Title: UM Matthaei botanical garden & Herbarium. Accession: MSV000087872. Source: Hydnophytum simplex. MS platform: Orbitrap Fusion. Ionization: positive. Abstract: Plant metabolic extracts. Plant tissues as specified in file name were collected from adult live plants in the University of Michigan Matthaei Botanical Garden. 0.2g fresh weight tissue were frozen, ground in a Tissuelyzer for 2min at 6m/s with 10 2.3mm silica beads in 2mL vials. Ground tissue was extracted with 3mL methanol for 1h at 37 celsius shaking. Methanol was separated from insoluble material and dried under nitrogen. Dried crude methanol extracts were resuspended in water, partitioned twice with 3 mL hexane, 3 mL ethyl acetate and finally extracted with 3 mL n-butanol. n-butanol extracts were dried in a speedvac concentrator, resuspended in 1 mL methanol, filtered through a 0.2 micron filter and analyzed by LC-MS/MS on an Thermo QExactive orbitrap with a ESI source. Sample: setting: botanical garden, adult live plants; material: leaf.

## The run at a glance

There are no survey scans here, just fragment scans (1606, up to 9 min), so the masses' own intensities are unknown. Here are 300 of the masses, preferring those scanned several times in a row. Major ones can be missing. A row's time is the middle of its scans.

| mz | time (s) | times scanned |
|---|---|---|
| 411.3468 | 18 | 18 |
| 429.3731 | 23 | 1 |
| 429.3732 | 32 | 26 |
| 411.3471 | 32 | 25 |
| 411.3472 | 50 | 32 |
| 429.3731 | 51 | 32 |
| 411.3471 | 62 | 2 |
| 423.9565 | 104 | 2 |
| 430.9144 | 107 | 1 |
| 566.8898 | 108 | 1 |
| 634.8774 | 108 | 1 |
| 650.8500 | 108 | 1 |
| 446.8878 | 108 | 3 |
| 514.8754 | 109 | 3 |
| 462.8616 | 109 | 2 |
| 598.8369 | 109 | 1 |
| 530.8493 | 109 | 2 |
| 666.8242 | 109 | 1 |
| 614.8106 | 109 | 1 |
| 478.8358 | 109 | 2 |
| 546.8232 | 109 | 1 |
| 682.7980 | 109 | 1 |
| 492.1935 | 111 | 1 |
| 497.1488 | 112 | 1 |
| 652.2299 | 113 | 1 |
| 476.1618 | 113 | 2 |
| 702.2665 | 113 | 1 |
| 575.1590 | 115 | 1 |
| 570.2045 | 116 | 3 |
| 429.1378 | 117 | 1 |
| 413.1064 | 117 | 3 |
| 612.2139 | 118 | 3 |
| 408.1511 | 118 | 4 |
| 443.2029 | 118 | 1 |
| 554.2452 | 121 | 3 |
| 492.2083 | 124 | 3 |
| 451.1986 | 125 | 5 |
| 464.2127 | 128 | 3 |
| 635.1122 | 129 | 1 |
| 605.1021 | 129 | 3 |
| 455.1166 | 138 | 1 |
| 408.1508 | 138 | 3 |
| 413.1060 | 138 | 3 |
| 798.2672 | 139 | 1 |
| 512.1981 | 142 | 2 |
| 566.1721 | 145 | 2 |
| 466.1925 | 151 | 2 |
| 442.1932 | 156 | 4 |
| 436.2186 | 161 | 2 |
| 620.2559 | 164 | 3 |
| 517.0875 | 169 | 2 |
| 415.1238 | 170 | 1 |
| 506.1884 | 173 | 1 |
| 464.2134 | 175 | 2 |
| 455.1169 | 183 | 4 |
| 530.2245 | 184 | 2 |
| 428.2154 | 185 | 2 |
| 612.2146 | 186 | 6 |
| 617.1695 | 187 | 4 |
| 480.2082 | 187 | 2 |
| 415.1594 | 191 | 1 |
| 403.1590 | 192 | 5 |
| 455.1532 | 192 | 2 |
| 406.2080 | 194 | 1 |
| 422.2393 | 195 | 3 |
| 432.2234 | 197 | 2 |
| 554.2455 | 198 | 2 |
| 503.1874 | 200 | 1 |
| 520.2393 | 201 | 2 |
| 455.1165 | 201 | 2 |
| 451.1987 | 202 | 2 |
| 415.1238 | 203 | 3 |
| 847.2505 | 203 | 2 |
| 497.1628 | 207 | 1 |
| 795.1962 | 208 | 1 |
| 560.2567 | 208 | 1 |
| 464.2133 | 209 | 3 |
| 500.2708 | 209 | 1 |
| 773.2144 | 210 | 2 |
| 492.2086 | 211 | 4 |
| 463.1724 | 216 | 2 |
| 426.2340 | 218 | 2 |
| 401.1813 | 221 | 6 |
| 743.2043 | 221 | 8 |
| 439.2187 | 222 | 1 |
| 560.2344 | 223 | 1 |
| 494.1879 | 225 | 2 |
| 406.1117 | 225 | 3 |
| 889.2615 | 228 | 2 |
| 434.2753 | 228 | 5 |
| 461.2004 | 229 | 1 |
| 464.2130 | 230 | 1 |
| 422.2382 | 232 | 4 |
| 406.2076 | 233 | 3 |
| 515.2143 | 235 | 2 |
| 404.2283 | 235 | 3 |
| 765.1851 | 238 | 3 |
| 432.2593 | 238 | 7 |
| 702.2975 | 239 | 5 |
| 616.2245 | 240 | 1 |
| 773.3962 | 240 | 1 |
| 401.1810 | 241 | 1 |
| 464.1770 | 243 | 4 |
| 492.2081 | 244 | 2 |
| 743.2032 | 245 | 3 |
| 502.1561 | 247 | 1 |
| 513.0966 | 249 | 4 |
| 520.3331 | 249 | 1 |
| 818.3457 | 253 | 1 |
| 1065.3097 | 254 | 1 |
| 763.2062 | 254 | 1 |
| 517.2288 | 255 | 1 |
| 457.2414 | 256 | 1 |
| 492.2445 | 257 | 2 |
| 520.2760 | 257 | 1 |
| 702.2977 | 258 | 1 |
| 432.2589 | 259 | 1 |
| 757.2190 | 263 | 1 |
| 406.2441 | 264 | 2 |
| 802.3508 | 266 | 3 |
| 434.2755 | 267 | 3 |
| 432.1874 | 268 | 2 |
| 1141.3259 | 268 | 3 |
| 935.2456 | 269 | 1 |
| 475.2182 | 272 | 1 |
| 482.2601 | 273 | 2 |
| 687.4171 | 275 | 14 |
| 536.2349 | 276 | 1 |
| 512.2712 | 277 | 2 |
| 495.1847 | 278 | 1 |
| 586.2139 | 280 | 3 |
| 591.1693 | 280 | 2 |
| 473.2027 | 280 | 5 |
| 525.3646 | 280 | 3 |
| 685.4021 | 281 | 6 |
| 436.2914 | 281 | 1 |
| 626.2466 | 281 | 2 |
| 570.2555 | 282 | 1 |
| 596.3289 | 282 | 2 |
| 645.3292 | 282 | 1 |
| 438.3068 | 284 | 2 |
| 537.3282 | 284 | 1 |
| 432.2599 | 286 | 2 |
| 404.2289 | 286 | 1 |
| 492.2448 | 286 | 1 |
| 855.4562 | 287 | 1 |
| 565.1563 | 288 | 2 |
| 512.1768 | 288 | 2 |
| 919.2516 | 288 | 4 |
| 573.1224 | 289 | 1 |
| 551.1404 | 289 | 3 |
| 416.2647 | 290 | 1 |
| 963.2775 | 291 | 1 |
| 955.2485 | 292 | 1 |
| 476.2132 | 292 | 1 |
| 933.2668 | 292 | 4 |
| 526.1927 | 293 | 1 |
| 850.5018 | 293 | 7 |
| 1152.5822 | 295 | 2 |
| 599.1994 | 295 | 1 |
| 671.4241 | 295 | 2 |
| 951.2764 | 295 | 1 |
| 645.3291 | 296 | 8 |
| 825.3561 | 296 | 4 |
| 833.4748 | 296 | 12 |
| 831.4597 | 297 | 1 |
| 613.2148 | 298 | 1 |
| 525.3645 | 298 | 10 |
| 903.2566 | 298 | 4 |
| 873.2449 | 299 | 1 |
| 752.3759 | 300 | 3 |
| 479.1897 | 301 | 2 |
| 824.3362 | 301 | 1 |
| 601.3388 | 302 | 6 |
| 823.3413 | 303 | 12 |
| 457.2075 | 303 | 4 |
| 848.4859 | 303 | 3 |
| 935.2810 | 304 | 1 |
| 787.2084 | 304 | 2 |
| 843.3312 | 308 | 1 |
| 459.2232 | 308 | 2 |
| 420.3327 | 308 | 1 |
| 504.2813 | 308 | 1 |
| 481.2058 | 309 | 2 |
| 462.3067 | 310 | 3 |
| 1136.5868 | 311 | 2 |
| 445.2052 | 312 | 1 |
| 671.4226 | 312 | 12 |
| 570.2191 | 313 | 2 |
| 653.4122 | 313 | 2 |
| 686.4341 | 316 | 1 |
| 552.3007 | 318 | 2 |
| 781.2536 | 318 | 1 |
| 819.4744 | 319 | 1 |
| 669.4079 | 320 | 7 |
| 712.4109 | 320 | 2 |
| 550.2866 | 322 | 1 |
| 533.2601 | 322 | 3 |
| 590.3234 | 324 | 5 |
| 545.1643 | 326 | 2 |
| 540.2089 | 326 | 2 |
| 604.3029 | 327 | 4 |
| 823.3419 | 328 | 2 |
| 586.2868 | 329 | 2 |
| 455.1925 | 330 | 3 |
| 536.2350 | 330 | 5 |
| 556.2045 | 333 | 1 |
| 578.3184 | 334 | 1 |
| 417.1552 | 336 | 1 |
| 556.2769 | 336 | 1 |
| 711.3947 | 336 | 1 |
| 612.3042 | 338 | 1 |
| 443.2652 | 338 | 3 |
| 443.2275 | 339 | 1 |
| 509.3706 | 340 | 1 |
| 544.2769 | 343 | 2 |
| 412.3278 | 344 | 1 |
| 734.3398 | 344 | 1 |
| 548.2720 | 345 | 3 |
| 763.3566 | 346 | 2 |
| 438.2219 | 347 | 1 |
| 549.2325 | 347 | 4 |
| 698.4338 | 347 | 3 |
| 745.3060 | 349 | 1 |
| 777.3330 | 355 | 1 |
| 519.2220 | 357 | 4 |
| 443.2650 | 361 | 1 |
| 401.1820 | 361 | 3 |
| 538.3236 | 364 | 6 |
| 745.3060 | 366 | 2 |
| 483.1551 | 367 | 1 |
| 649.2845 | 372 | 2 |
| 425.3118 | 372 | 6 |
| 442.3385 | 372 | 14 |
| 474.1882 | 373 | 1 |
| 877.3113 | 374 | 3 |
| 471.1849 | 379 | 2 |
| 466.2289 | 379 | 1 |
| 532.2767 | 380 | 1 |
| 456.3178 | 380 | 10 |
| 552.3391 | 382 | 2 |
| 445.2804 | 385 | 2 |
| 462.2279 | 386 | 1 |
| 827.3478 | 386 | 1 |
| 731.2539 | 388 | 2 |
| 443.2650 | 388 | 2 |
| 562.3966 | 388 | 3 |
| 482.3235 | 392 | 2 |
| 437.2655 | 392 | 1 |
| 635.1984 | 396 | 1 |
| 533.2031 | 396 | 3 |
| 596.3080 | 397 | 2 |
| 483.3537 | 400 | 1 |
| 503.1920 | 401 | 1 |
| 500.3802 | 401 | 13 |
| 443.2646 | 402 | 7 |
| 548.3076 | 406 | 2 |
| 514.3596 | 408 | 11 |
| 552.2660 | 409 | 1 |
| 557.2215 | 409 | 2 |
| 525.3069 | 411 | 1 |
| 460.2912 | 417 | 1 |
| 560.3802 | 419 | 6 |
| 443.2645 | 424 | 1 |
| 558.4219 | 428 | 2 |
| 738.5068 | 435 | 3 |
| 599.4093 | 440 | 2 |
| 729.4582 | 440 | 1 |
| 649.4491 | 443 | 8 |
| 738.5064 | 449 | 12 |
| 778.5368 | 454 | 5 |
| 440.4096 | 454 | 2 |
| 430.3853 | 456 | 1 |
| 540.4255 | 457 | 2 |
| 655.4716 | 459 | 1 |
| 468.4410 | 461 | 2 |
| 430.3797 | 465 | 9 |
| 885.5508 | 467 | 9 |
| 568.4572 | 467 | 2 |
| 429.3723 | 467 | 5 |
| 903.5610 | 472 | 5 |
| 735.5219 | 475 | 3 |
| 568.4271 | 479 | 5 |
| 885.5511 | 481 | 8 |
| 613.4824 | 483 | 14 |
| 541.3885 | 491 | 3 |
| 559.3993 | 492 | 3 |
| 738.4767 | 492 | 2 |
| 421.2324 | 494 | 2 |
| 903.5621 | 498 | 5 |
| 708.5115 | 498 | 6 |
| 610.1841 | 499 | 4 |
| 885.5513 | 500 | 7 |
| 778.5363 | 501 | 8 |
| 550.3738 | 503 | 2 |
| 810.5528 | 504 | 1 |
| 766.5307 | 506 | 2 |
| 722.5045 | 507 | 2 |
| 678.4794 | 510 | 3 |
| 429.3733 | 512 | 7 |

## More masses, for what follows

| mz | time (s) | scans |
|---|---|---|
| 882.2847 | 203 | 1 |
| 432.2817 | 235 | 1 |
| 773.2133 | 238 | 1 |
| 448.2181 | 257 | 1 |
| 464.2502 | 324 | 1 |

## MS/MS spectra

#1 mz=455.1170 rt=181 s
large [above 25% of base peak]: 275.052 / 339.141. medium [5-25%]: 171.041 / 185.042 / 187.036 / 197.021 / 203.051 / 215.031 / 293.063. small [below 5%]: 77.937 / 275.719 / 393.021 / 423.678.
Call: Formula C18H24O12, ion [M+Na]+. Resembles Asperulosidic acid (CC(=O)OCC1=CC(O)C2C(C(=O)O)=COC(OC3OC(CO)C(O)C(O)C3O)C12) but not peak for peak; possibly an isomer.

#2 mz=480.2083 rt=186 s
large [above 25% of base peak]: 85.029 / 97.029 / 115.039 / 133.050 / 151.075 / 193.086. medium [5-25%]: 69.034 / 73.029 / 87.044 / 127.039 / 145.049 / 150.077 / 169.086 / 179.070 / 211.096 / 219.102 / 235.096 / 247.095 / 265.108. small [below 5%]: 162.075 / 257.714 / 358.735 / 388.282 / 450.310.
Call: [M+NH4]+ of C20H30O12; a weak lead is COc1cc(CCOC2OC(COC3OCC(O)(CO)C3O)C(O)C(O)C2O)ccc1O or something close to it.
Structure candidates for C20H30O12 [M+NH4]+, most likely first:
  14% COc1cc(CCOC2OC(COC3OCC(O)(CO)C3O)C(O)C(O)C2O)ccc1O
  5% COc1cc(CCO)ccc1OC1OC(COC2OCC(O)(CO)C2O)C(O)C(O)C1O
  81% other

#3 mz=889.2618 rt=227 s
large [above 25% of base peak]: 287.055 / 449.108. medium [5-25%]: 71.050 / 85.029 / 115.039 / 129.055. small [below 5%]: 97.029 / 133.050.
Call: [M+H]+ of C38H48O24; a weak lead is CC1OC(OCC2OC(Oc3c(-c4ccc(O)cc4)oc4cc(OC5OC(CO)C(O)C(O)C5O)cc(O)c4c3=O)C(OC3OCC(O)C(O)C3O)C(O)C2O)C(O)C(O)C1O or something close to it.

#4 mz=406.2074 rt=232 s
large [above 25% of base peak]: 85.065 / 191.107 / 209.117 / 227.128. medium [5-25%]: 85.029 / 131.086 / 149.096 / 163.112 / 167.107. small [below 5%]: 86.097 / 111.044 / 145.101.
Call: Neutral formula C18H28O9 ([M+NH4]+); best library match 12:4+3O fatty acyl hexoside, SMILES O=C(O)CC1CCC(=O)C1CC=CCCOC1OC(CO)C(O)C(O)C1O. Regioisomers cannot be ruled out by MS2.

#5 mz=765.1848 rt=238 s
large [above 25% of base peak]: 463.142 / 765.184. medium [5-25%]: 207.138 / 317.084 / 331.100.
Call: [M+Na]+ of C32H38O20: quercetin 3-(2G-xylosylrutinoside), CC1OC(OCC2OC(Oc3c(-c4ccc(O)c(O)c4)oc4cc(O)cc(O)c4c3=O)C(OC3OCC(O)C(O)C3O)C(O)C2O)C(O)C(O)C1O, or an isomer much like it.
Structure candidates for C32H38O20 [M+Na]+, most likely first:
  8% quercetin 3-(2G-xylosylrutinoside), CC1OC(OCC2OC(Oc3c(-c4ccc(O)c(O)c4)oc4cc(O)cc(O)c4c3=O)C(OC3OCC(O)C(O)C3O)C(O)C2O)C(O)C(O)C1O
  7% CC1OC(OCC2OC(Oc3c(-c4ccc(O)c(O)c4)oc4cc(O)cc(O)c4c3=O)C(OC3OCC(O)(CO)C3O)C(O)C2O)C(O)C(O)C1O
  4% Helicianeoide B, CC1OC(Oc2c(-c3ccc(O)c(O)c3)oc3cc(O)cc(O)c3c2=O)C(OC2OC(COC3OCC(O)C(O)C3O)C(O)C(O)C2O)C(O)C1O
  3% CC1OC(OCC2OC(Oc3c(-c4ccc(O)c(O)c4)oc4cc(O)cc(O)c4c3=O)C(O)C(OC3OCC(O)C(O)C3O)C2O)C(O)C(O)C1O
  78% other

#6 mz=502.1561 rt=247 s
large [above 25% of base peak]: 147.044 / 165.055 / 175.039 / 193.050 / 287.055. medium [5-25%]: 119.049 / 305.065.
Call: [M+NH4]+ of C21H24O13; a weak lead is O=C(O)C1=COC(OC2OC(CO)C(O)C(O)C2O)C2C(COC(=O)c3ccco3)=CC(O)C12 or something close to it. Class: Prenol lipids.

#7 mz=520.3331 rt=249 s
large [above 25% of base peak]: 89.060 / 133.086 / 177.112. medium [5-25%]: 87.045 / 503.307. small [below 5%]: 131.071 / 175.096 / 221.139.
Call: Neutral formula C22H46O12 ([M+NH4]+); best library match undecaethylene glycol, SMILES OCCOCCOCCOCCOCCOCCOCCOCCOCCOCCOCCO.

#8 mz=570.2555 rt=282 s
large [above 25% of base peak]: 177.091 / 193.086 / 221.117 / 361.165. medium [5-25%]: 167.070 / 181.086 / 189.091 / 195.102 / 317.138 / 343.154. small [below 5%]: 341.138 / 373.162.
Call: [M+NH4]+ of C27H36O12; a weak lead is COc1cc(C2Oc3c(OC)cc(CCCO)cc3C2COC2OC(CO)C(O)C(O)C2O)cc(OC)c1O or something close to it.
Structure candidates for C27H36O12 [M+NH4]+, most likely first:
  25% COc1cc(C2Oc3c(OC)cc(CCCO)cc3C2COC2OC(CO)C(O)C(O)C2O)cc(OC)c1O
  75% other

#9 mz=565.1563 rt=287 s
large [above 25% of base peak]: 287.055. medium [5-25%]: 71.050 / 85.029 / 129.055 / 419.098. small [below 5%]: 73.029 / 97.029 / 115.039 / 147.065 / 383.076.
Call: [M+H]+ of C26H28O14; a weak lead is CC1OC(OC2C(Oc3c(-c4ccc(O)cc4)oc4cc(O)cc(O)c4c3=O)OCC(O)C2O)C(O)C(O)C1O or something close to it.
Structure candidates for C26H28O14 [M+H]+, most likely first:
  7% CC1OC(OC2C(Oc3c(-c4ccc(O)cc4)oc4cc(O)cc(O)c4c3=O)OCC(O)C2O)C(O)C(O)C1O
  4% Artabotryside B, CC1OC(OC2C(Oc3c(-c4ccc(O)cc4)oc4cc(O)cc(O)c4c3=O)OC(CO)C2O)C(O)C(O)C1O
  89% other

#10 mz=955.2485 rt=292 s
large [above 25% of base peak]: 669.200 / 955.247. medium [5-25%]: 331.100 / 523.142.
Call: [M+Na]+ of C43H48O23; a weak lead is COc1cc(C=CC(=O)OCC2OC(OC3C(Oc4c(-c5ccc(O)cc5)oc5cc(O)cc(O)c5c4=O)OC(COC4OC(C)C(O)C(O)C4O)C(O)C3O)C(O)C(O)C2O)ccc1O or something close to it.
Structure candidates for C43H48O23 [M+Na]+, most likely first:
  39% COc1cc(C=CC(=O)OCC2OC(OC3C(Oc4c(-c5ccc(O)cc5)oc5cc(O)cc(O)c5c4=O)OC(COC4OC(C)C(O)C(O)C4O)C(O)C3O)C(O)C(O)C2O)ccc1O
  61% other

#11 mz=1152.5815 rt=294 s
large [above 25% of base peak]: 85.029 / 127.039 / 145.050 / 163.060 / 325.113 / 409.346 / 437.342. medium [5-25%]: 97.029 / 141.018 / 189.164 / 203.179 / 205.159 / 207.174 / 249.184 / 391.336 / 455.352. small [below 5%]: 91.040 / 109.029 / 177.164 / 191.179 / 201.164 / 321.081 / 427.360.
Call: [M+NH4]+ of C54H86O25; a weak lead is CC1(C)CC2C3=CCC4C5(C)CCC(OC6OC(C(=O)O)C(O)C(OC7OC(CO)C(O)C(O)C7O)C6OC6OC(CO)C(O)C(O)C6O)C(C)(C)C5CCC4(C)C3(C)CCC2(C(=O)OC2OC(CO)C(O)C(O)C2O)CC1O or something close to it.

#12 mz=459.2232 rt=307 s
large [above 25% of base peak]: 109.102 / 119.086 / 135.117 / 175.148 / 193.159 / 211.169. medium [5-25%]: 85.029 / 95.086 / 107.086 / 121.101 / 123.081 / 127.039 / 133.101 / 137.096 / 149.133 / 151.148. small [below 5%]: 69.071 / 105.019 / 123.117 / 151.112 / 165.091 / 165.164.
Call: [M+H]+ of C22H34O10; a weak lead is CC1=CC(=O)CC(C)(C)C1CCC(C)OC1OC(COC(=O)CC(=O)O)C(O)C(O)C1O or something close to it. Class: Fatty Acyls.

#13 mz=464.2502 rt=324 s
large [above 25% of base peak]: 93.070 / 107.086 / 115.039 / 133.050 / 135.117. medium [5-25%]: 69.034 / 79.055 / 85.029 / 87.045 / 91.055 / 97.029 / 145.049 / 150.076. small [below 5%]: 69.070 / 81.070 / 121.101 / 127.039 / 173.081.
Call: C21H34O10, [M+NH4]+: CC1(C)C2CC=C(COC3OC(COC4OCC(O)(CO)C4O)C(O)C(O)C3O)C1C2 or an isomer (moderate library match).

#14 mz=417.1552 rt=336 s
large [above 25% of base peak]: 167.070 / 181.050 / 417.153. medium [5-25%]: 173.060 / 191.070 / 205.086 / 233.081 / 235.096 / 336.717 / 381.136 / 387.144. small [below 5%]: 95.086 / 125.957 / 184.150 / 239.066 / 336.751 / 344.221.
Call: Tentatively Ciwujiatone, COc1cc(C(=O)C2COC(c3cc(OC)c(O)c(OC)c3)C2CO)cc(OC)c1O (C22H26O9, [M+H-H2O]+). Class: Furanoid lignans.
Structure candidates for C22H26O9 [M+H-H2O]+, most likely first:
  59% Ciwujiatone, COc1cc(C(=O)C2COC(c3cc(OC)c(O)c(OC)c3)C2CO)cc(OC)c1O
  3% COc1cc(C2OCC3C2COC3(O)c2cc(OC)c(O)c(OC)c2)cc(OC)c1O (in silico)
  38% other

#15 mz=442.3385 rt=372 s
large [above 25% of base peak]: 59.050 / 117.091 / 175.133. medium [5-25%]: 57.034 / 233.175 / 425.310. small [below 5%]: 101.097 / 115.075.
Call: [M+NH4]+ of C21H44O8, probably PPG (7), CC(O)COC(C)COC(C)COC(C)COC(C)COC(C)COC(C)CO.
Structure candidates for C21H44O8 [M+NH4]+, most likely first:
  86% PPG (7), CC(O)COC(C)COC(C)COC(C)COC(C)COC(C)COC(C)CO
  3% CC(O)COCC(C)OCC(C)OCC(C)OCC(C)OCC(C)OCC(C)O
  11% other

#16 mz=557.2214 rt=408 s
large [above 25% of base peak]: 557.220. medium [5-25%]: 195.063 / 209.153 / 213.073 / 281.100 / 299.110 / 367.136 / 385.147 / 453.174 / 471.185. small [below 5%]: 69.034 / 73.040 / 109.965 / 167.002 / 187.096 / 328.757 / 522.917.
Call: [M+Na]+ of C24H38O13, probably CC(O)CC(=O)OC(C)CC(=O)OC(C)CC(=O)OC(C)CC(=O)OC(C)CC(=O)OC(C)CC(=O)O.
Structure candidates for C24H38O13 [M+Na]+, most likely first:
  78% CC(O)CC(=O)OC(C)CC(=O)OC(C)CC(=O)OC(C)CC(=O)OC(C)CC(=O)OC(C)CC(=O)O
  22% other

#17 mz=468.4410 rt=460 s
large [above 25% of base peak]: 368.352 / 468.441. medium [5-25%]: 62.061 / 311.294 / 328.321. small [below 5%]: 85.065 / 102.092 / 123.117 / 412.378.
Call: Likely CCCCCCCCCCCCCCCCCC(=O)OCCN1C(C)(C)CC(O)CC1(C)C or a close isomer (C29H57NO3, [M+H]+).

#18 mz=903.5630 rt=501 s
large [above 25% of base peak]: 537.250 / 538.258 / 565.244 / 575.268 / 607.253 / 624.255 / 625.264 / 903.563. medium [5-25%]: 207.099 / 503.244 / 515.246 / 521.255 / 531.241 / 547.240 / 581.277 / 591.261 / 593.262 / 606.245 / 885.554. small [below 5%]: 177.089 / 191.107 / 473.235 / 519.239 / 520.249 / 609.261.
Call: [M+H]+ of C55H74N4O7; a weak lead is C=Cc1c(C)c2cc3nc(c4c5nc(cc6[nH]c(cc1[nH]2)c(C)c6CC)C(C)=C5C(=O)OC4(O)C(=O)OC)C(CCC(=O)OCC=C(C)CCCC(C)CCCC(C)CCCC(C)C)C3C or something close to it.

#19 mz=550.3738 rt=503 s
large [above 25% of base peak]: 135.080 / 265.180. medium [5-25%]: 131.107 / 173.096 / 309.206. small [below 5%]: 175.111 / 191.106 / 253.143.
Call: Tentatively CCCCOCCOCC(O)COc1ccc(C(C)(C)c2ccc(OCC(O)COCCCC)cc2)cc1 (C31H48O7, [M+NH4]+).
Structure candidates for C31H48O7 [M+NH4]+, most likely first:
  65% CCCCOCCOCC(O)COc1ccc(C(C)(C)c2ccc(OCC(O)COCCCC)cc2)cc1
  3% CC(C)COCCOCC(O)COc1ccc(C(C)(C)c2ccc(OCC(O)COCC(C)C)cc2)cc1 (in silico)
  32% other

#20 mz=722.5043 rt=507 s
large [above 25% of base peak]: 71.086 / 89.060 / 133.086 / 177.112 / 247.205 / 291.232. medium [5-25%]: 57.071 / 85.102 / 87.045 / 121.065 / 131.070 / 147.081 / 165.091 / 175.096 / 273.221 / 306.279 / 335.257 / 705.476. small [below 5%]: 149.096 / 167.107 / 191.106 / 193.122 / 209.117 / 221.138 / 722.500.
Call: [M+NH4]+ of C37H68O12; a weak lead is CCCCCCCCCc1ccc(OCCOCCOCCOCCOCCOCCOCCOCCOCCOCCOCCO)cc1 or something close to it.
Structure candidates for C37H68O12 [M+NH4]+, most likely first:
  37% CCCCCCCCCc1ccc(OCCOCCOCCOCCOCCOCCOCCOCCOCCOCCOCCO)cc1
  11% CCCCCCC(C)(C)c1ccc(OCCOCCOCCOCCOCCOCCOCCOCCOCCOCCOCCO)cc1
  6% CCC(C)CCC(CC)c1ccc(OCCOCCOCCOCCOCCOCCOCCOCCOCCOCCOCCO)cc1
  46% other

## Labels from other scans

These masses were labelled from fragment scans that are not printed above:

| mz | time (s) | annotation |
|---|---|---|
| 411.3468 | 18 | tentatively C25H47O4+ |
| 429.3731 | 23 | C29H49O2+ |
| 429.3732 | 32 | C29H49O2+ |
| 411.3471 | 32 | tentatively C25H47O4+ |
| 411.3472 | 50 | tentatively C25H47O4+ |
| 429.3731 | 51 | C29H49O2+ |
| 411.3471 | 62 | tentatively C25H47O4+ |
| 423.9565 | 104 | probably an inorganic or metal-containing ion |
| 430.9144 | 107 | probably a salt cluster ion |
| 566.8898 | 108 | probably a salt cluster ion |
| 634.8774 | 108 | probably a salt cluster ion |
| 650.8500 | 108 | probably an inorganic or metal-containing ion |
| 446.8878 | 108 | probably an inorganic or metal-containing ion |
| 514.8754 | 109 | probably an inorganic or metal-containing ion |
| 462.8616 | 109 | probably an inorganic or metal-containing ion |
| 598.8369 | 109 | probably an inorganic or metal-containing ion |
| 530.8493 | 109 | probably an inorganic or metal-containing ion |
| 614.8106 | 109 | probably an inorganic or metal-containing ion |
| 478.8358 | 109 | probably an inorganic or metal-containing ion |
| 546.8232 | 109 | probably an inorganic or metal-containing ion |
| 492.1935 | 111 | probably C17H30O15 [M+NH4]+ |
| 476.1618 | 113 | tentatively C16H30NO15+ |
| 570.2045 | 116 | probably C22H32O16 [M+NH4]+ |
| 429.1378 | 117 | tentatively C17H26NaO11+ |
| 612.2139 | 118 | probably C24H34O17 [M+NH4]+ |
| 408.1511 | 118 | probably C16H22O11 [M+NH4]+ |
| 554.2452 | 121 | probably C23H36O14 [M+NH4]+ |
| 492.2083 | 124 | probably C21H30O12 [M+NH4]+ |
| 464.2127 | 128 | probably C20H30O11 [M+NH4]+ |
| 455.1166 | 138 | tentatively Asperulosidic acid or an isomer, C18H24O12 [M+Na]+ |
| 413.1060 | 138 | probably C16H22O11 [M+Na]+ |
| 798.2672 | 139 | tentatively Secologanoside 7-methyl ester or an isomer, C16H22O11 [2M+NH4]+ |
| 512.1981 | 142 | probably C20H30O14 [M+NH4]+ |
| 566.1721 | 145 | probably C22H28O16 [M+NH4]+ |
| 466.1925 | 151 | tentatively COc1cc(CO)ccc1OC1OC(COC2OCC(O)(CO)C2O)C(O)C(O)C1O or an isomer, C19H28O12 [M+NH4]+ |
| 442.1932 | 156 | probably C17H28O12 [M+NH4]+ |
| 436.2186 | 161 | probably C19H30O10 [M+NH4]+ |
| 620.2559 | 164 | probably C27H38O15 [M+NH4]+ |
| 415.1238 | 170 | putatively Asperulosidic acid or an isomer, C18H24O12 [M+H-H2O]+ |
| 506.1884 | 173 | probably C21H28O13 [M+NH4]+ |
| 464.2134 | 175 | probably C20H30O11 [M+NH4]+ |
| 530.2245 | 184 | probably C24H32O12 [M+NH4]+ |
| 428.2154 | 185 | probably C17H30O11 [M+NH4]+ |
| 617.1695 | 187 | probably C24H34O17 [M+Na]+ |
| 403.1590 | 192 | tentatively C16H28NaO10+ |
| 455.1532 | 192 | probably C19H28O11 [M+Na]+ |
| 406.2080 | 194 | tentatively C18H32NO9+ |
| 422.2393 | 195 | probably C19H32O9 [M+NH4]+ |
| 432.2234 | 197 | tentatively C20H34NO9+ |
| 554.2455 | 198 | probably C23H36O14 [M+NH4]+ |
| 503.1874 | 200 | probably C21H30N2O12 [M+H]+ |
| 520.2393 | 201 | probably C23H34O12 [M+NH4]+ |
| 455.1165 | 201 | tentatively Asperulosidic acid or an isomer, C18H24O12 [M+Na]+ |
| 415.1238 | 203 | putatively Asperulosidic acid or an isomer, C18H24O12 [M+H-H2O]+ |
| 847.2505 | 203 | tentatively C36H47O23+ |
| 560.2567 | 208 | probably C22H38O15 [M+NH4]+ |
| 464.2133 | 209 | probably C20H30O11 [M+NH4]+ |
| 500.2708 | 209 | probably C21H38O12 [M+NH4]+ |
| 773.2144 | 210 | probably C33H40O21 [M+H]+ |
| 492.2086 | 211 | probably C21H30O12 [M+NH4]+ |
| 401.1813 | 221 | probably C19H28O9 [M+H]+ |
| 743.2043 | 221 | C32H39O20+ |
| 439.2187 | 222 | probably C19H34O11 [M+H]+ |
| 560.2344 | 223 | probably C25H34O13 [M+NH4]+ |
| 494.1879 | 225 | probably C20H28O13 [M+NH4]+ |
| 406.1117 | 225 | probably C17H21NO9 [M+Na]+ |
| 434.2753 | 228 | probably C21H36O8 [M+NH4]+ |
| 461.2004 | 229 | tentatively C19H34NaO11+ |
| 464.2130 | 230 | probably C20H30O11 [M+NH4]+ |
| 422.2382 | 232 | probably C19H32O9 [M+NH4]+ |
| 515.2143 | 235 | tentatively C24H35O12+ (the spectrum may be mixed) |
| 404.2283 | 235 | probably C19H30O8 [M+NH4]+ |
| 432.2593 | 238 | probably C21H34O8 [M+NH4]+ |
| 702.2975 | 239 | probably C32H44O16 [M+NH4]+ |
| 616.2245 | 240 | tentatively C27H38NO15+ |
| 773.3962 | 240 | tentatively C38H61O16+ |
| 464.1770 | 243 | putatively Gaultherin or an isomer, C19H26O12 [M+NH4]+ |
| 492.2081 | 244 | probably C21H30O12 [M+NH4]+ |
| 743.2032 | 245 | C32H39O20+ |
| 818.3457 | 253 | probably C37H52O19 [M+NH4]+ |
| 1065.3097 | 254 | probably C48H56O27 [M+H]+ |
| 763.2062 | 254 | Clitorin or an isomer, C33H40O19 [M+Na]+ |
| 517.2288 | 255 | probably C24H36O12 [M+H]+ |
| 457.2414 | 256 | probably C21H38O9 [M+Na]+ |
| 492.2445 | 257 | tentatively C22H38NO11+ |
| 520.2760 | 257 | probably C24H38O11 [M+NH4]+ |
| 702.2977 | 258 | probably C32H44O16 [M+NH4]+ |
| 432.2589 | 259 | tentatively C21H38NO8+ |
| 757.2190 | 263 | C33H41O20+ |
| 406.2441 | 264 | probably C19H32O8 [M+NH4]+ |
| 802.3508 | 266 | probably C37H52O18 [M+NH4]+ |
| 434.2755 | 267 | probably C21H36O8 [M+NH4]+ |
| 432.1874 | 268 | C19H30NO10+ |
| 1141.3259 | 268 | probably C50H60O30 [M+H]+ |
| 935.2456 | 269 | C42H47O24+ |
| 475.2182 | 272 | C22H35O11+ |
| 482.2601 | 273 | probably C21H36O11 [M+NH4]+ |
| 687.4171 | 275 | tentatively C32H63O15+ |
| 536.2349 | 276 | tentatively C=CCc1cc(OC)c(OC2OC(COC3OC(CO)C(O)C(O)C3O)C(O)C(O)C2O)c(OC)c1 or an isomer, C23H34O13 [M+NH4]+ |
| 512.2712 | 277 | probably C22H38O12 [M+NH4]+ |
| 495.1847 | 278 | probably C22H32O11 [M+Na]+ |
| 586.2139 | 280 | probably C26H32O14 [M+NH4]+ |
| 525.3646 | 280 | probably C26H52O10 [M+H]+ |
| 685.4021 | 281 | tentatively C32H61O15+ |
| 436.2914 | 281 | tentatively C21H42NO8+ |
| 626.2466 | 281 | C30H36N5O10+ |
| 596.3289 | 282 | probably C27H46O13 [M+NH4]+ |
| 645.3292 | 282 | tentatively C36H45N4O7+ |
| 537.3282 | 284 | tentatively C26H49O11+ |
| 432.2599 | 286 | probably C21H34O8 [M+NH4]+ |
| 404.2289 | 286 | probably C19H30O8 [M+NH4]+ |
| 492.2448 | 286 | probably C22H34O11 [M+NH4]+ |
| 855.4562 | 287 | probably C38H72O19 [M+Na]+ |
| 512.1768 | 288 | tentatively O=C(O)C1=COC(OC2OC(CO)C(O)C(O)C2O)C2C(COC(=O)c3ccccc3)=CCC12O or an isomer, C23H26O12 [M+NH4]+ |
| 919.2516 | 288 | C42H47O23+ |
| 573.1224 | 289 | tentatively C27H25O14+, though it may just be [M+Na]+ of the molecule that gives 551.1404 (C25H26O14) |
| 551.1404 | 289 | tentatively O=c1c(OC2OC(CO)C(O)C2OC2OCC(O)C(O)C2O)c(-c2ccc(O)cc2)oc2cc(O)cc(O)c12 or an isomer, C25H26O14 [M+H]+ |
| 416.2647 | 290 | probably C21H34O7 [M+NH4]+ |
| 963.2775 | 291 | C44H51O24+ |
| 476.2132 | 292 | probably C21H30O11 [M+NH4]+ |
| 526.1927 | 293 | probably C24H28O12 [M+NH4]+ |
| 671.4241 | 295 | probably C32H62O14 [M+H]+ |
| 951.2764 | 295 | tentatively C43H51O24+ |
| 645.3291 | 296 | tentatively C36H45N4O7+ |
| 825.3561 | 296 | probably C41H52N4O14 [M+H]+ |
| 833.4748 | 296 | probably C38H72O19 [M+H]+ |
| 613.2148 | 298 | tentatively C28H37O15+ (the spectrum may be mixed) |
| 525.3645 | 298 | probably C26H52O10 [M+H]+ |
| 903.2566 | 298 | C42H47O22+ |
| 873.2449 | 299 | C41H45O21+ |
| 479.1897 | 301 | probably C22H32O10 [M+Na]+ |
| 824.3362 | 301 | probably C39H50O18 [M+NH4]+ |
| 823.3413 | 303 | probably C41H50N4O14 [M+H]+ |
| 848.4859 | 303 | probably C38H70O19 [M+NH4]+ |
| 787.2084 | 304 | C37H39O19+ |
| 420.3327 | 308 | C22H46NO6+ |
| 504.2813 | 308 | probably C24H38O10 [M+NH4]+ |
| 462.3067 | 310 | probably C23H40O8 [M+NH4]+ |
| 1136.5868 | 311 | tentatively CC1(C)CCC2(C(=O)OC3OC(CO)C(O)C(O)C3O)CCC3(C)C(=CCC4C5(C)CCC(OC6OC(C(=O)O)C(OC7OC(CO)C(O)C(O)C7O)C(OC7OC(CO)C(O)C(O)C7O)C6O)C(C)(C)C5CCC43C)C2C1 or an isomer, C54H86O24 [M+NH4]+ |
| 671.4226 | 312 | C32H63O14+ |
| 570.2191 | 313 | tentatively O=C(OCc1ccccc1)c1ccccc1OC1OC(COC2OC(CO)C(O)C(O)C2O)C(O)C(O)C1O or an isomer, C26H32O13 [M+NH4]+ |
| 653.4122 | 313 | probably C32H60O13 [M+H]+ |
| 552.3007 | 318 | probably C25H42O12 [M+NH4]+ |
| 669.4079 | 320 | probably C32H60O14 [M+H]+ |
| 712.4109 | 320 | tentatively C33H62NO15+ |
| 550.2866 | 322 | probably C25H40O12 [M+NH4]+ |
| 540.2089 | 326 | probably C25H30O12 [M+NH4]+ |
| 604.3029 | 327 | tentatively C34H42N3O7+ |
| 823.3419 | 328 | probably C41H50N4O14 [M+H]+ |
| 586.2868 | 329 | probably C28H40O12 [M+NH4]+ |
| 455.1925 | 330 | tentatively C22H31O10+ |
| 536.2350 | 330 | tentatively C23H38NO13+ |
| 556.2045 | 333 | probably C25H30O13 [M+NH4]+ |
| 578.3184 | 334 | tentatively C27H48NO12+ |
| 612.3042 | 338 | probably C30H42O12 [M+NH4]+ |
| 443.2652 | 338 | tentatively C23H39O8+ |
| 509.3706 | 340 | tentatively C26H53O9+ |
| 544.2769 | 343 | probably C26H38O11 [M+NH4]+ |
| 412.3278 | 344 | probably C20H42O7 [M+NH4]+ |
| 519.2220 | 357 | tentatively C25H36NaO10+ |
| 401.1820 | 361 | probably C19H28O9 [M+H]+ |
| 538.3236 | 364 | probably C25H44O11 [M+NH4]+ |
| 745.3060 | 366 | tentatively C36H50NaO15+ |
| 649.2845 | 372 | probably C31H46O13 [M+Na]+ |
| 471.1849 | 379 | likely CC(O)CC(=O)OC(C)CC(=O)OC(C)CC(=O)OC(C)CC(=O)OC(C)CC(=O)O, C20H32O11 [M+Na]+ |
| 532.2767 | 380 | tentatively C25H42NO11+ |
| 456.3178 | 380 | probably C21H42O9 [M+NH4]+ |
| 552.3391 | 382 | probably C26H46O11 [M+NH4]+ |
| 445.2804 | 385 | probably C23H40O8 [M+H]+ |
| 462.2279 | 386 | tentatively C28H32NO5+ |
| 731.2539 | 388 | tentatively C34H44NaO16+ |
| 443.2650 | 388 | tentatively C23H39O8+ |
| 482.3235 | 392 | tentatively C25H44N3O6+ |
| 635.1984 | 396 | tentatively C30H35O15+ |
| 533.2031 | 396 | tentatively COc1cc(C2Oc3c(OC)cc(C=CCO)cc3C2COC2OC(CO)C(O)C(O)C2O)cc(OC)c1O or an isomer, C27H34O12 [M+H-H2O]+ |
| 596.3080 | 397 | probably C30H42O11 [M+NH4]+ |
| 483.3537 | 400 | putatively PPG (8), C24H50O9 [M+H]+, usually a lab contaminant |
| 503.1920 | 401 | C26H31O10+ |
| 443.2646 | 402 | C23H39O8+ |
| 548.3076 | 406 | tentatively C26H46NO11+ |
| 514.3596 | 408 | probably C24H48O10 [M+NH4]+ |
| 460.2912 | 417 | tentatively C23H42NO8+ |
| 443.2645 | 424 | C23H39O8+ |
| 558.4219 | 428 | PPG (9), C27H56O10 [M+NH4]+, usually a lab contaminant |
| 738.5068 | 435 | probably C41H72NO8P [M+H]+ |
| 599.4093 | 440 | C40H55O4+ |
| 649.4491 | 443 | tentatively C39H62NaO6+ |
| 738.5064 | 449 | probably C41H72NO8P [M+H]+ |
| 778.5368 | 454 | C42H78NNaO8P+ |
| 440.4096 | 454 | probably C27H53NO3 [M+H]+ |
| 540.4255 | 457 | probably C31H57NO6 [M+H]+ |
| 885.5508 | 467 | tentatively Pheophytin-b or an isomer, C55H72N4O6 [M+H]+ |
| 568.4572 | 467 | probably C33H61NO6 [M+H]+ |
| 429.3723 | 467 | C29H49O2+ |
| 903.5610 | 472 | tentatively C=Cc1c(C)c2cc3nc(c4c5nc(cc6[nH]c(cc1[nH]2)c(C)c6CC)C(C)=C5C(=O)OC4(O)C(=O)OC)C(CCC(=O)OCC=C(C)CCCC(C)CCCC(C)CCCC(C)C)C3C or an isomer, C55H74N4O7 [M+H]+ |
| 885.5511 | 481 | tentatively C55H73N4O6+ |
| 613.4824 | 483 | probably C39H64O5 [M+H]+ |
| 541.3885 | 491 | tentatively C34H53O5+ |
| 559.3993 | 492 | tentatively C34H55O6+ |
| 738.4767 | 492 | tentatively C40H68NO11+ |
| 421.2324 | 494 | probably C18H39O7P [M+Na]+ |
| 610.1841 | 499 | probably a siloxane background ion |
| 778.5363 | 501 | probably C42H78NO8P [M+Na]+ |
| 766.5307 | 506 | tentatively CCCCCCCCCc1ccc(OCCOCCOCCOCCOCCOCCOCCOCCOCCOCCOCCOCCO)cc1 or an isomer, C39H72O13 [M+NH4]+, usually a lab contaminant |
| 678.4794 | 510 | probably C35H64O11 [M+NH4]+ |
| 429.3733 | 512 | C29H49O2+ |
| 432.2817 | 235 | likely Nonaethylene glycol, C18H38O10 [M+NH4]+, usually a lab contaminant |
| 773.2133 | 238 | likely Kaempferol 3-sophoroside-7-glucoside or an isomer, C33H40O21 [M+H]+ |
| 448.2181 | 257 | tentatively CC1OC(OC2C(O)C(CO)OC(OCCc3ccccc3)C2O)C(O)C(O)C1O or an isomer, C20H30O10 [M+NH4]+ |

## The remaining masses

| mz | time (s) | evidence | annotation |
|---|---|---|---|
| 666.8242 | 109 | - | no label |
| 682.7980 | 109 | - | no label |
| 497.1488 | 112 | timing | probably [M+Na]+ of the molecule that gives 492.1935 (C17H30O15) |
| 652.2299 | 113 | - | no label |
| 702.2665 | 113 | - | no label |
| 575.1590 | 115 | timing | probably [M+Na]+ of the molecule that gives 570.2045 (C22H32O16) |
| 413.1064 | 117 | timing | probably [M+Na]+ of the molecule that gives 408.1511 (C16H22O11) |
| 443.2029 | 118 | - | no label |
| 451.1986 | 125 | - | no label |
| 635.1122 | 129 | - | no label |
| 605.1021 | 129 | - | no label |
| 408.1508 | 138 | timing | probably [M+NH4]+ of the molecule that gives 798.2672 (tentatively Secologanoside 7-methyl ester or an isomer) |
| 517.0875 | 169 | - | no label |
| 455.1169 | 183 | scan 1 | tentatively Asperulosidic acid or an isomer, C18H24O12 [M+Na]+ |
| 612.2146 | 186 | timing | probably [M+NH4]+ of the molecule that gives 617.1695 (C24H34O17) |
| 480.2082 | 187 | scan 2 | tentatively COc1cc(CCOC2OC(COC3OCC(O)(CO)C3O)C(O)C(O)C2O)ccc1O or an isomer, C20H30O12 [M+NH4]+ |
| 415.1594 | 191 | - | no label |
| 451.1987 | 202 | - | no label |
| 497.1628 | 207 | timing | probably [M+Na]+ of the molecule that gives 492.2086 (C21H30O12) |
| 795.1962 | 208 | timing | probably [M+Na]+ of the molecule that gives 773.2144 (C33H40O21) |
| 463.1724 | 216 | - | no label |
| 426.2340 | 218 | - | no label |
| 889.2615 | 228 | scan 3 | tentatively CC1OC(OCC2OC(Oc3c(-c4ccc(O)cc4)oc4cc(OC5OC(CO)C(O)C(O)C5O)cc(O)c4c3=O)C(OC3OCC(O)C(O)C3O)C(O)C2O)C(O)C(O)C1O or an isomer, C38H48O24 [M+H]+ |
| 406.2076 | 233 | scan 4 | putatively 12:4+3O fatty acyl hexoside or an isomer, C18H28O9 [M+NH4]+ |
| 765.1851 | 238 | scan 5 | quercetin 3-(2G-xylosylrutinoside) or an isomer, C32H38O20 [M+Na]+ |
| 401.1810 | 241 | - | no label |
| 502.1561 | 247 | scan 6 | tentatively O=C(O)C1=COC(OC2OC(CO)C(O)C(O)C2O)C2C(COC(=O)c3ccco3)=CC(O)C12 or an isomer, C21H24O13 [M+NH4]+ |
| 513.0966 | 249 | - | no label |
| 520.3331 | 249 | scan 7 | putatively undecaethylene glycol, C22H46O12 [M+NH4]+, usually a lab contaminant |
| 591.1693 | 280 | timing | probably [M+Na]+ of the molecule that gives 586.2139 (C26H32O14) |
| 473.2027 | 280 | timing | probably [M+H]+ of the molecule that gives 495.1847 (C22H32O11) |
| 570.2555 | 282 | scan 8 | tentatively COc1cc(C2Oc3c(OC)cc(CCCO)cc3C2COC2OC(CO)C(O)C(O)C2O)cc(OC)c1O or an isomer, C27H36O12 [M+NH4]+ |
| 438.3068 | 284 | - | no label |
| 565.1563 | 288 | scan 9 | tentatively CC1OC(OC2C(Oc3c(-c4ccc(O)cc4)oc4cc(O)cc(O)c4c3=O)OCC(O)C2O)C(O)C(O)C1O or an isomer, C26H28O14 [M+H]+ |
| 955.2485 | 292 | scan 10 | tentatively COc1cc(C=CC(=O)OCC2OC(OC3C(Oc4c(-c5ccc(O)cc5)oc5cc(O)cc(O)c5c4=O)OC(COC4OC(C)C(O)C(O)C4O)C(O)C3O)C(O)C(O)C2O)ccc1O or an isomer, C43H48O23 [M+Na]+ |
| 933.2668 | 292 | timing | probably [M+H]+ of the molecule that gives 955.2485 (C43H48O23) |
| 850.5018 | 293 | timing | probably [M+NH4]+ of the molecule that gives 833.4748 (C38H72O19) |
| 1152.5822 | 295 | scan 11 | tentatively CC1(C)CC2C3=CCC4C5(C)CCC(OC6OC(C(=O)O)C(O)C(OC7OC(CO)C(O)C(O)C7O)C6OC6OC(CO)C(O)C(O)C6O)C(C)(C)C5CCC4(C)C3(C)CCC2(C(=O)OC2OC(CO)C(O)C(O)C2O)CC1O or an isomer, C54H86O25 [M+NH4]+ |
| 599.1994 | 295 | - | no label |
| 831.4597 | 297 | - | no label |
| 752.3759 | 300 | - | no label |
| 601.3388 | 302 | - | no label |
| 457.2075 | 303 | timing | probably [M+H]+ of the molecule that gives 479.1897 (C22H32O10) |
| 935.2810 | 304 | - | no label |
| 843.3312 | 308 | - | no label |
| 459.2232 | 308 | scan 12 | tentatively CC1=CC(=O)CC(C)(C)C1CCC(C)OC1OC(COC(=O)CC(=O)O)C(O)C(O)C1O or an isomer, C22H34O10 [M+H]+ |
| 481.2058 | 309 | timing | probably [M+Na]+ of the molecule that gives 459.2232 (C22H34O10) |
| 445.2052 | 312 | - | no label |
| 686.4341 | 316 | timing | probably [M+NH4]+ of the molecule that gives 669.4079 (C32H60O14) |
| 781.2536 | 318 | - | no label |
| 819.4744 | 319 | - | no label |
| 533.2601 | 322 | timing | probably [M+H]+ of the molecule that gives 550.2866 (C25H40O12) |
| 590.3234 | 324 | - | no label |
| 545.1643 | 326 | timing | probably [M+Na]+ of the molecule that gives 540.2089 (C25H30O12) |
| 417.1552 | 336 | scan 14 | tentatively Ciwujiatone, C22H26O9 [M+H-H2O]+ |
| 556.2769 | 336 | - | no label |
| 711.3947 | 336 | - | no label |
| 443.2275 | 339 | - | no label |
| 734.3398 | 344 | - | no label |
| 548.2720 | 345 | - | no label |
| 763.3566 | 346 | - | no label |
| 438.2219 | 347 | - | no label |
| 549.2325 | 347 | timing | probably [M+Na]+ of the molecule that gives 544.2769 (C26H38O11) |
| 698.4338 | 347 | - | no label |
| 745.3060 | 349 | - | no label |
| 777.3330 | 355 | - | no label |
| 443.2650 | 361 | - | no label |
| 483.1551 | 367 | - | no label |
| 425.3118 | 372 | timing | probably [M+H]+ of the molecule that gives 442.3385 (likely PPG (7)), usually a lab contaminant |
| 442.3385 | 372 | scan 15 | likely PPG (7), C21H44O8 [M+NH4]+, usually a lab contaminant |
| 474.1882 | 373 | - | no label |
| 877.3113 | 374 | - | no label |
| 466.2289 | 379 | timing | probably [M+NH4]+ of the molecule that gives 471.1849 (C20H32O11) |
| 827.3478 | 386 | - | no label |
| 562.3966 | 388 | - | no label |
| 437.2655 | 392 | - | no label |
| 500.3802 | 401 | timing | probably [M+NH4]+ of the molecule that gives 483.3537 (putatively PPG (8)), usually a lab contaminant |
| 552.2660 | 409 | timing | probably [M+NH4]+ of the molecule that gives 557.2215 (C24H38O13), usually a lab contaminant |
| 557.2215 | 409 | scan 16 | likely CC(O)CC(=O)OC(C)CC(=O)OC(C)CC(=O)OC(C)CC(=O)OC(C)CC(=O)OC(C)CC(=O)O, C24H38O13 [M+Na]+, usually a lab contaminant |
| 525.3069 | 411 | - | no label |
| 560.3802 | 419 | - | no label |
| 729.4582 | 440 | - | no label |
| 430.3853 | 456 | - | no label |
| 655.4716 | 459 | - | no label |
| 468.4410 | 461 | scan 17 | likely CCCCCCCCCCCCCCCCCC(=O)OCCN1C(C)(C)CC(O)CC1(C)C or an isomer, C29H57NO3 [M+H]+, usually a lab contaminant |
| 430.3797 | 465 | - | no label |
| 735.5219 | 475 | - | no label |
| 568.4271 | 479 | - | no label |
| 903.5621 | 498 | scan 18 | tentatively C=Cc1c(C)c2cc3nc(c4c5nc(cc6[nH]c(cc1[nH]2)c(C)c6CC)C(C)=C5C(=O)OC4(O)C(=O)OC)C(CCC(=O)OCC=C(C)CCCC(C)CCCC(C)CCCC(C)C)C3C or an isomer, C55H74N4O7 [M+H]+ |
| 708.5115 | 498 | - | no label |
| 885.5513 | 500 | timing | probably [M+H-H2O]+ of the molecule that gives 903.5621 (C55H74N4O7) |
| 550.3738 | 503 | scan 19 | tentatively CCCCOCCOCC(O)COc1ccc(C(C)(C)c2ccc(OCC(O)COCCCC)cc2)cc1, C31H48O7 [M+NH4]+, usually a lab contaminant |
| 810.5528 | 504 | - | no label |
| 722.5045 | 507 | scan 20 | tentatively CCCCCCCCCc1ccc(OCCOCCOCCOCCOCCOCCOCCOCCOCCOCCOCCO)cc1 or an isomer, C37H68O12 [M+NH4]+, usually a lab contaminant |
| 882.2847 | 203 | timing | probably [2M+NH4]+ of the molecule that gives 415.1238 (putatively Asperulosidic acid or an isomer) |
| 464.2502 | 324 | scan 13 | tentatively CC1(C)C2CC=C(COC3OC(COC4OCC(O)(CO)C4O)C(O)C(O)C3O)C1C2 or an isomer, C21H34O10 [M+NH4]+ |

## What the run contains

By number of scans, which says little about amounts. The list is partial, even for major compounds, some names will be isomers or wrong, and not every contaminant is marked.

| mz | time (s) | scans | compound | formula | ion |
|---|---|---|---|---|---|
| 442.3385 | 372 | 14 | likely PPG (7), usually a lab contaminant | C21H44O8 | [M+NH4]+ |
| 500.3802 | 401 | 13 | putatively PPG (8), usually a lab contaminant | C24H50O9 | probably [M+NH4]+ |
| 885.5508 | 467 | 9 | tentatively Pheophytin-b or an isomer | C55H72N4O6 | [M+H]+ |
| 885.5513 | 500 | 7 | tentatively C=Cc1c(C)c2cc3nc(c4c5nc(cc6[nH]c(cc1[nH]2)c(C)c6CC)C(C)=C5C(=O)OC4(O)C(=O)OC)C(CCC(=O)OCC=C(C)CCCC(C)CCCC(C)CCCC(C)C)C3C or an isomer | C55H74N4O7 | probably [M+H-H2O]+ |
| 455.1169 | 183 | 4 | tentatively Asperulosidic acid or an isomer | C18H24O12 | [M+Na]+ |
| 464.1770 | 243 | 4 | putatively Gaultherin or an isomer | C19H26O12 | [M+NH4]+ |
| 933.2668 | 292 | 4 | tentatively COc1cc(C=CC(=O)OCC2OC(OC3C(Oc4c(-c5ccc(O)cc5)oc5cc(O)cc(O)c5c4=O)OC(COC4OC(C)C(O)C(O)C4O)C(O)C3O)C(O)C(O)C2O)ccc1O or an isomer | C43H48O23 | probably [M+H]+ |
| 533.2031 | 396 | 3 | tentatively COc1cc(C2Oc3c(OC)cc(C=CCO)cc3C2COC2OC(CO)C(O)C(O)C2O)cc(OC)c1O or an isomer | C27H34O12 | [M+H-H2O]+ |
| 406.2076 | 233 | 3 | putatively 12:4+3O fatty acyl hexoside or an isomer | C18H28O9 | [M+NH4]+ |
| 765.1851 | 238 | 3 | quercetin 3-(2G-xylosylrutinoside) or an isomer | C32H38O20 | [M+Na]+ |
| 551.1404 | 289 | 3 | tentatively O=c1c(OC2OC(CO)C(O)C2OC2OCC(O)C(O)C2O)c(-c2ccc(O)cc2)oc2cc(O)cc(O)c12 or an isomer | C25H26O14 | [M+H]+ |
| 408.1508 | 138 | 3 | tentatively Secologanoside 7-methyl ester or an isomer | C16H22O11 | probably [M+NH4]+ |
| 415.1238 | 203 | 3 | putatively Asperulosidic acid or an isomer | C18H24O12 | [M+H-H2O]+ |
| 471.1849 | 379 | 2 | likely CC(O)CC(=O)OC(C)CC(=O)OC(C)CC(=O)OC(C)CC(=O)OC(C)CC(=O)O | C20H32O11 | [M+Na]+ |
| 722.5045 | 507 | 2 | tentatively CCCCCCCCCc1ccc(OCCOCCOCCOCCOCCOCCOCCOCCOCCOCCOCCO)cc1 or an isomer, usually a lab contaminant | C37H68O12 | [M+NH4]+ |
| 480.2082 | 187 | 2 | tentatively COc1cc(CCOC2OC(COC3OCC(O)(CO)C3O)C(O)C(O)C2O)ccc1O or an isomer | C20H30O12 | [M+NH4]+ |
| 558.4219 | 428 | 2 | PPG (9), usually a lab contaminant | C27H56O10 | [M+NH4]+ |
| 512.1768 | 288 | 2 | tentatively O=C(O)C1=COC(OC2OC(CO)C(O)C(O)C2O)C2C(COC(=O)c3ccccc3)=CCC12O or an isomer | C23H26O12 | [M+NH4]+ |
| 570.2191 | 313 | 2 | tentatively O=C(OCc1ccccc1)c1ccccc1OC1OC(COC2OC(CO)C(O)C(O)C2O)C(O)C(O)C1O or an isomer | C26H32O13 | [M+NH4]+ |
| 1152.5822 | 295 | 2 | tentatively CC1(C)CC2C3=CCC4C5(C)CCC(OC6OC(C(=O)O)C(O)C(OC7OC(CO)C(O)C(O)C7O)C6OC6OC(CO)C(O)C(O)C6O)C(C)(C)C5CCC4(C)C3(C)CCC2(C(=O)OC2OC(CO)C(O)C(O)C2O)CC1O or an isomer | C54H86O25 | [M+NH4]+ |
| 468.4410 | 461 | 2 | likely CCCCCCCCCCCCCCCCCC(=O)OCCN1C(C)(C)CC(O)CC1(C)C or an isomer, usually a lab contaminant | C29H57NO3 | [M+H]+ |
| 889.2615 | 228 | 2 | tentatively CC1OC(OCC2OC(Oc3c(-c4ccc(O)cc4)oc4cc(OC5OC(CO)C(O)C(O)C5O)cc(O)c4c3=O)C(OC3OCC(O)C(O)C3O)C(O)C2O)C(O)C(O)C1O or an isomer | C38H48O24 | [M+H]+ |
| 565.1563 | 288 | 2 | tentatively CC1OC(OC2C(Oc3c(-c4ccc(O)cc4)oc4cc(O)cc(O)c4c3=O)OCC(O)C2O)C(O)C(O)C1O or an isomer | C26H28O14 | [M+H]+ |
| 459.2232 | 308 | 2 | tentatively CC1=CC(=O)CC(C)(C)C1CCC(C)OC1OC(COC(=O)CC(=O)O)C(O)C(O)C1O or an isomer | C22H34O10 | [M+H]+ |
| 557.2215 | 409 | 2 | likely CC(O)CC(=O)OC(C)CC(=O)OC(C)CC(=O)OC(C)CC(=O)OC(C)CC(=O)OC(C)CC(=O)O, usually a lab contaminant | C24H38O13 | [M+Na]+ |
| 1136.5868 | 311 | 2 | tentatively CC1(C)CCC2(C(=O)OC3OC(CO)C(O)C(O)C3O)CCC3(C)C(=CCC4C5(C)CCC(OC6OC(C(=O)O)C(OC7OC(CO)C(O)C(O)C7O)C(OC7OC(CO)C(O)C(O)C7O)C6O)C(C)(C)C5CCC43C)C2C1 or an isomer | C54H86O24 | [M+NH4]+ |
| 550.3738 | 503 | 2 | tentatively CCCCOCCOCC(O)COc1ccc(C(C)(C)c2ccc(OCC(O)COCCCC)cc2)cc1, usually a lab contaminant | C31H48O7 | [M+NH4]+ |
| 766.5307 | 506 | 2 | tentatively CCCCCCCCCc1ccc(OCCOCCOCCOCCOCCOCCOCCOCCOCCOCCOCCOCCO)cc1 or an isomer, usually a lab contaminant | C39H72O13 | [M+NH4]+ |
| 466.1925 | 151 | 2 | tentatively COc1cc(CO)ccc1OC1OC(COC2OCC(O)(CO)C2O)C(O)C(O)C1O or an isomer | C19H28O12 | [M+NH4]+ |
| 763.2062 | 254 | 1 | Clitorin or an isomer | C33H40O19 | [M+Na]+ |
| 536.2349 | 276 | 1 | tentatively C=CCc1cc(OC)c(OC2OC(COC3OC(CO)C(O)C(O)C3O)C(O)C(O)C2O)c(OC)c1 or an isomer | C23H34O13 | [M+NH4]+ |
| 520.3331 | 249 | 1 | putatively undecaethylene glycol, usually a lab contaminant | C22H46O12 | [M+NH4]+ |
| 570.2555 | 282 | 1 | tentatively COc1cc(C2Oc3c(OC)cc(CCCO)cc3C2COC2OC(CO)C(O)C(O)C2O)cc(OC)c1O or an isomer | C27H36O12 | [M+NH4]+ |
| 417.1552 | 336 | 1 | tentatively Ciwujiatone | C22H26O9 | [M+H-H2O]+ |
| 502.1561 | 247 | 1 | tentatively O=C(O)C1=COC(OC2OC(CO)C(O)C(O)C2O)C2C(COC(=O)c3ccco3)=CC(O)C12 or an isomer | C21H24O13 | [M+NH4]+ |
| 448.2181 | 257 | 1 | tentatively CC1OC(OC2C(O)C(CO)OC(OCCc3ccccc3)C2O)C(O)C(O)C1O or an isomer | C20H30O10 | [M+NH4]+ |
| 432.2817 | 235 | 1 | likely Nonaethylene glycol, usually a lab contaminant | C18H38O10 | [M+NH4]+ |
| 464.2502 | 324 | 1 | tentatively CC1(C)C2CC=C(COC3OC(COC4OCC(O)(CO)C4O)C(O)C(O)C3O)C1C2 or an isomer | C21H34O10 | [M+NH4]+ |
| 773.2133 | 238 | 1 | likely Kaempferol 3-sophoroside-7-glucoside or an isomer | C33H40O21 | [M+H]+ |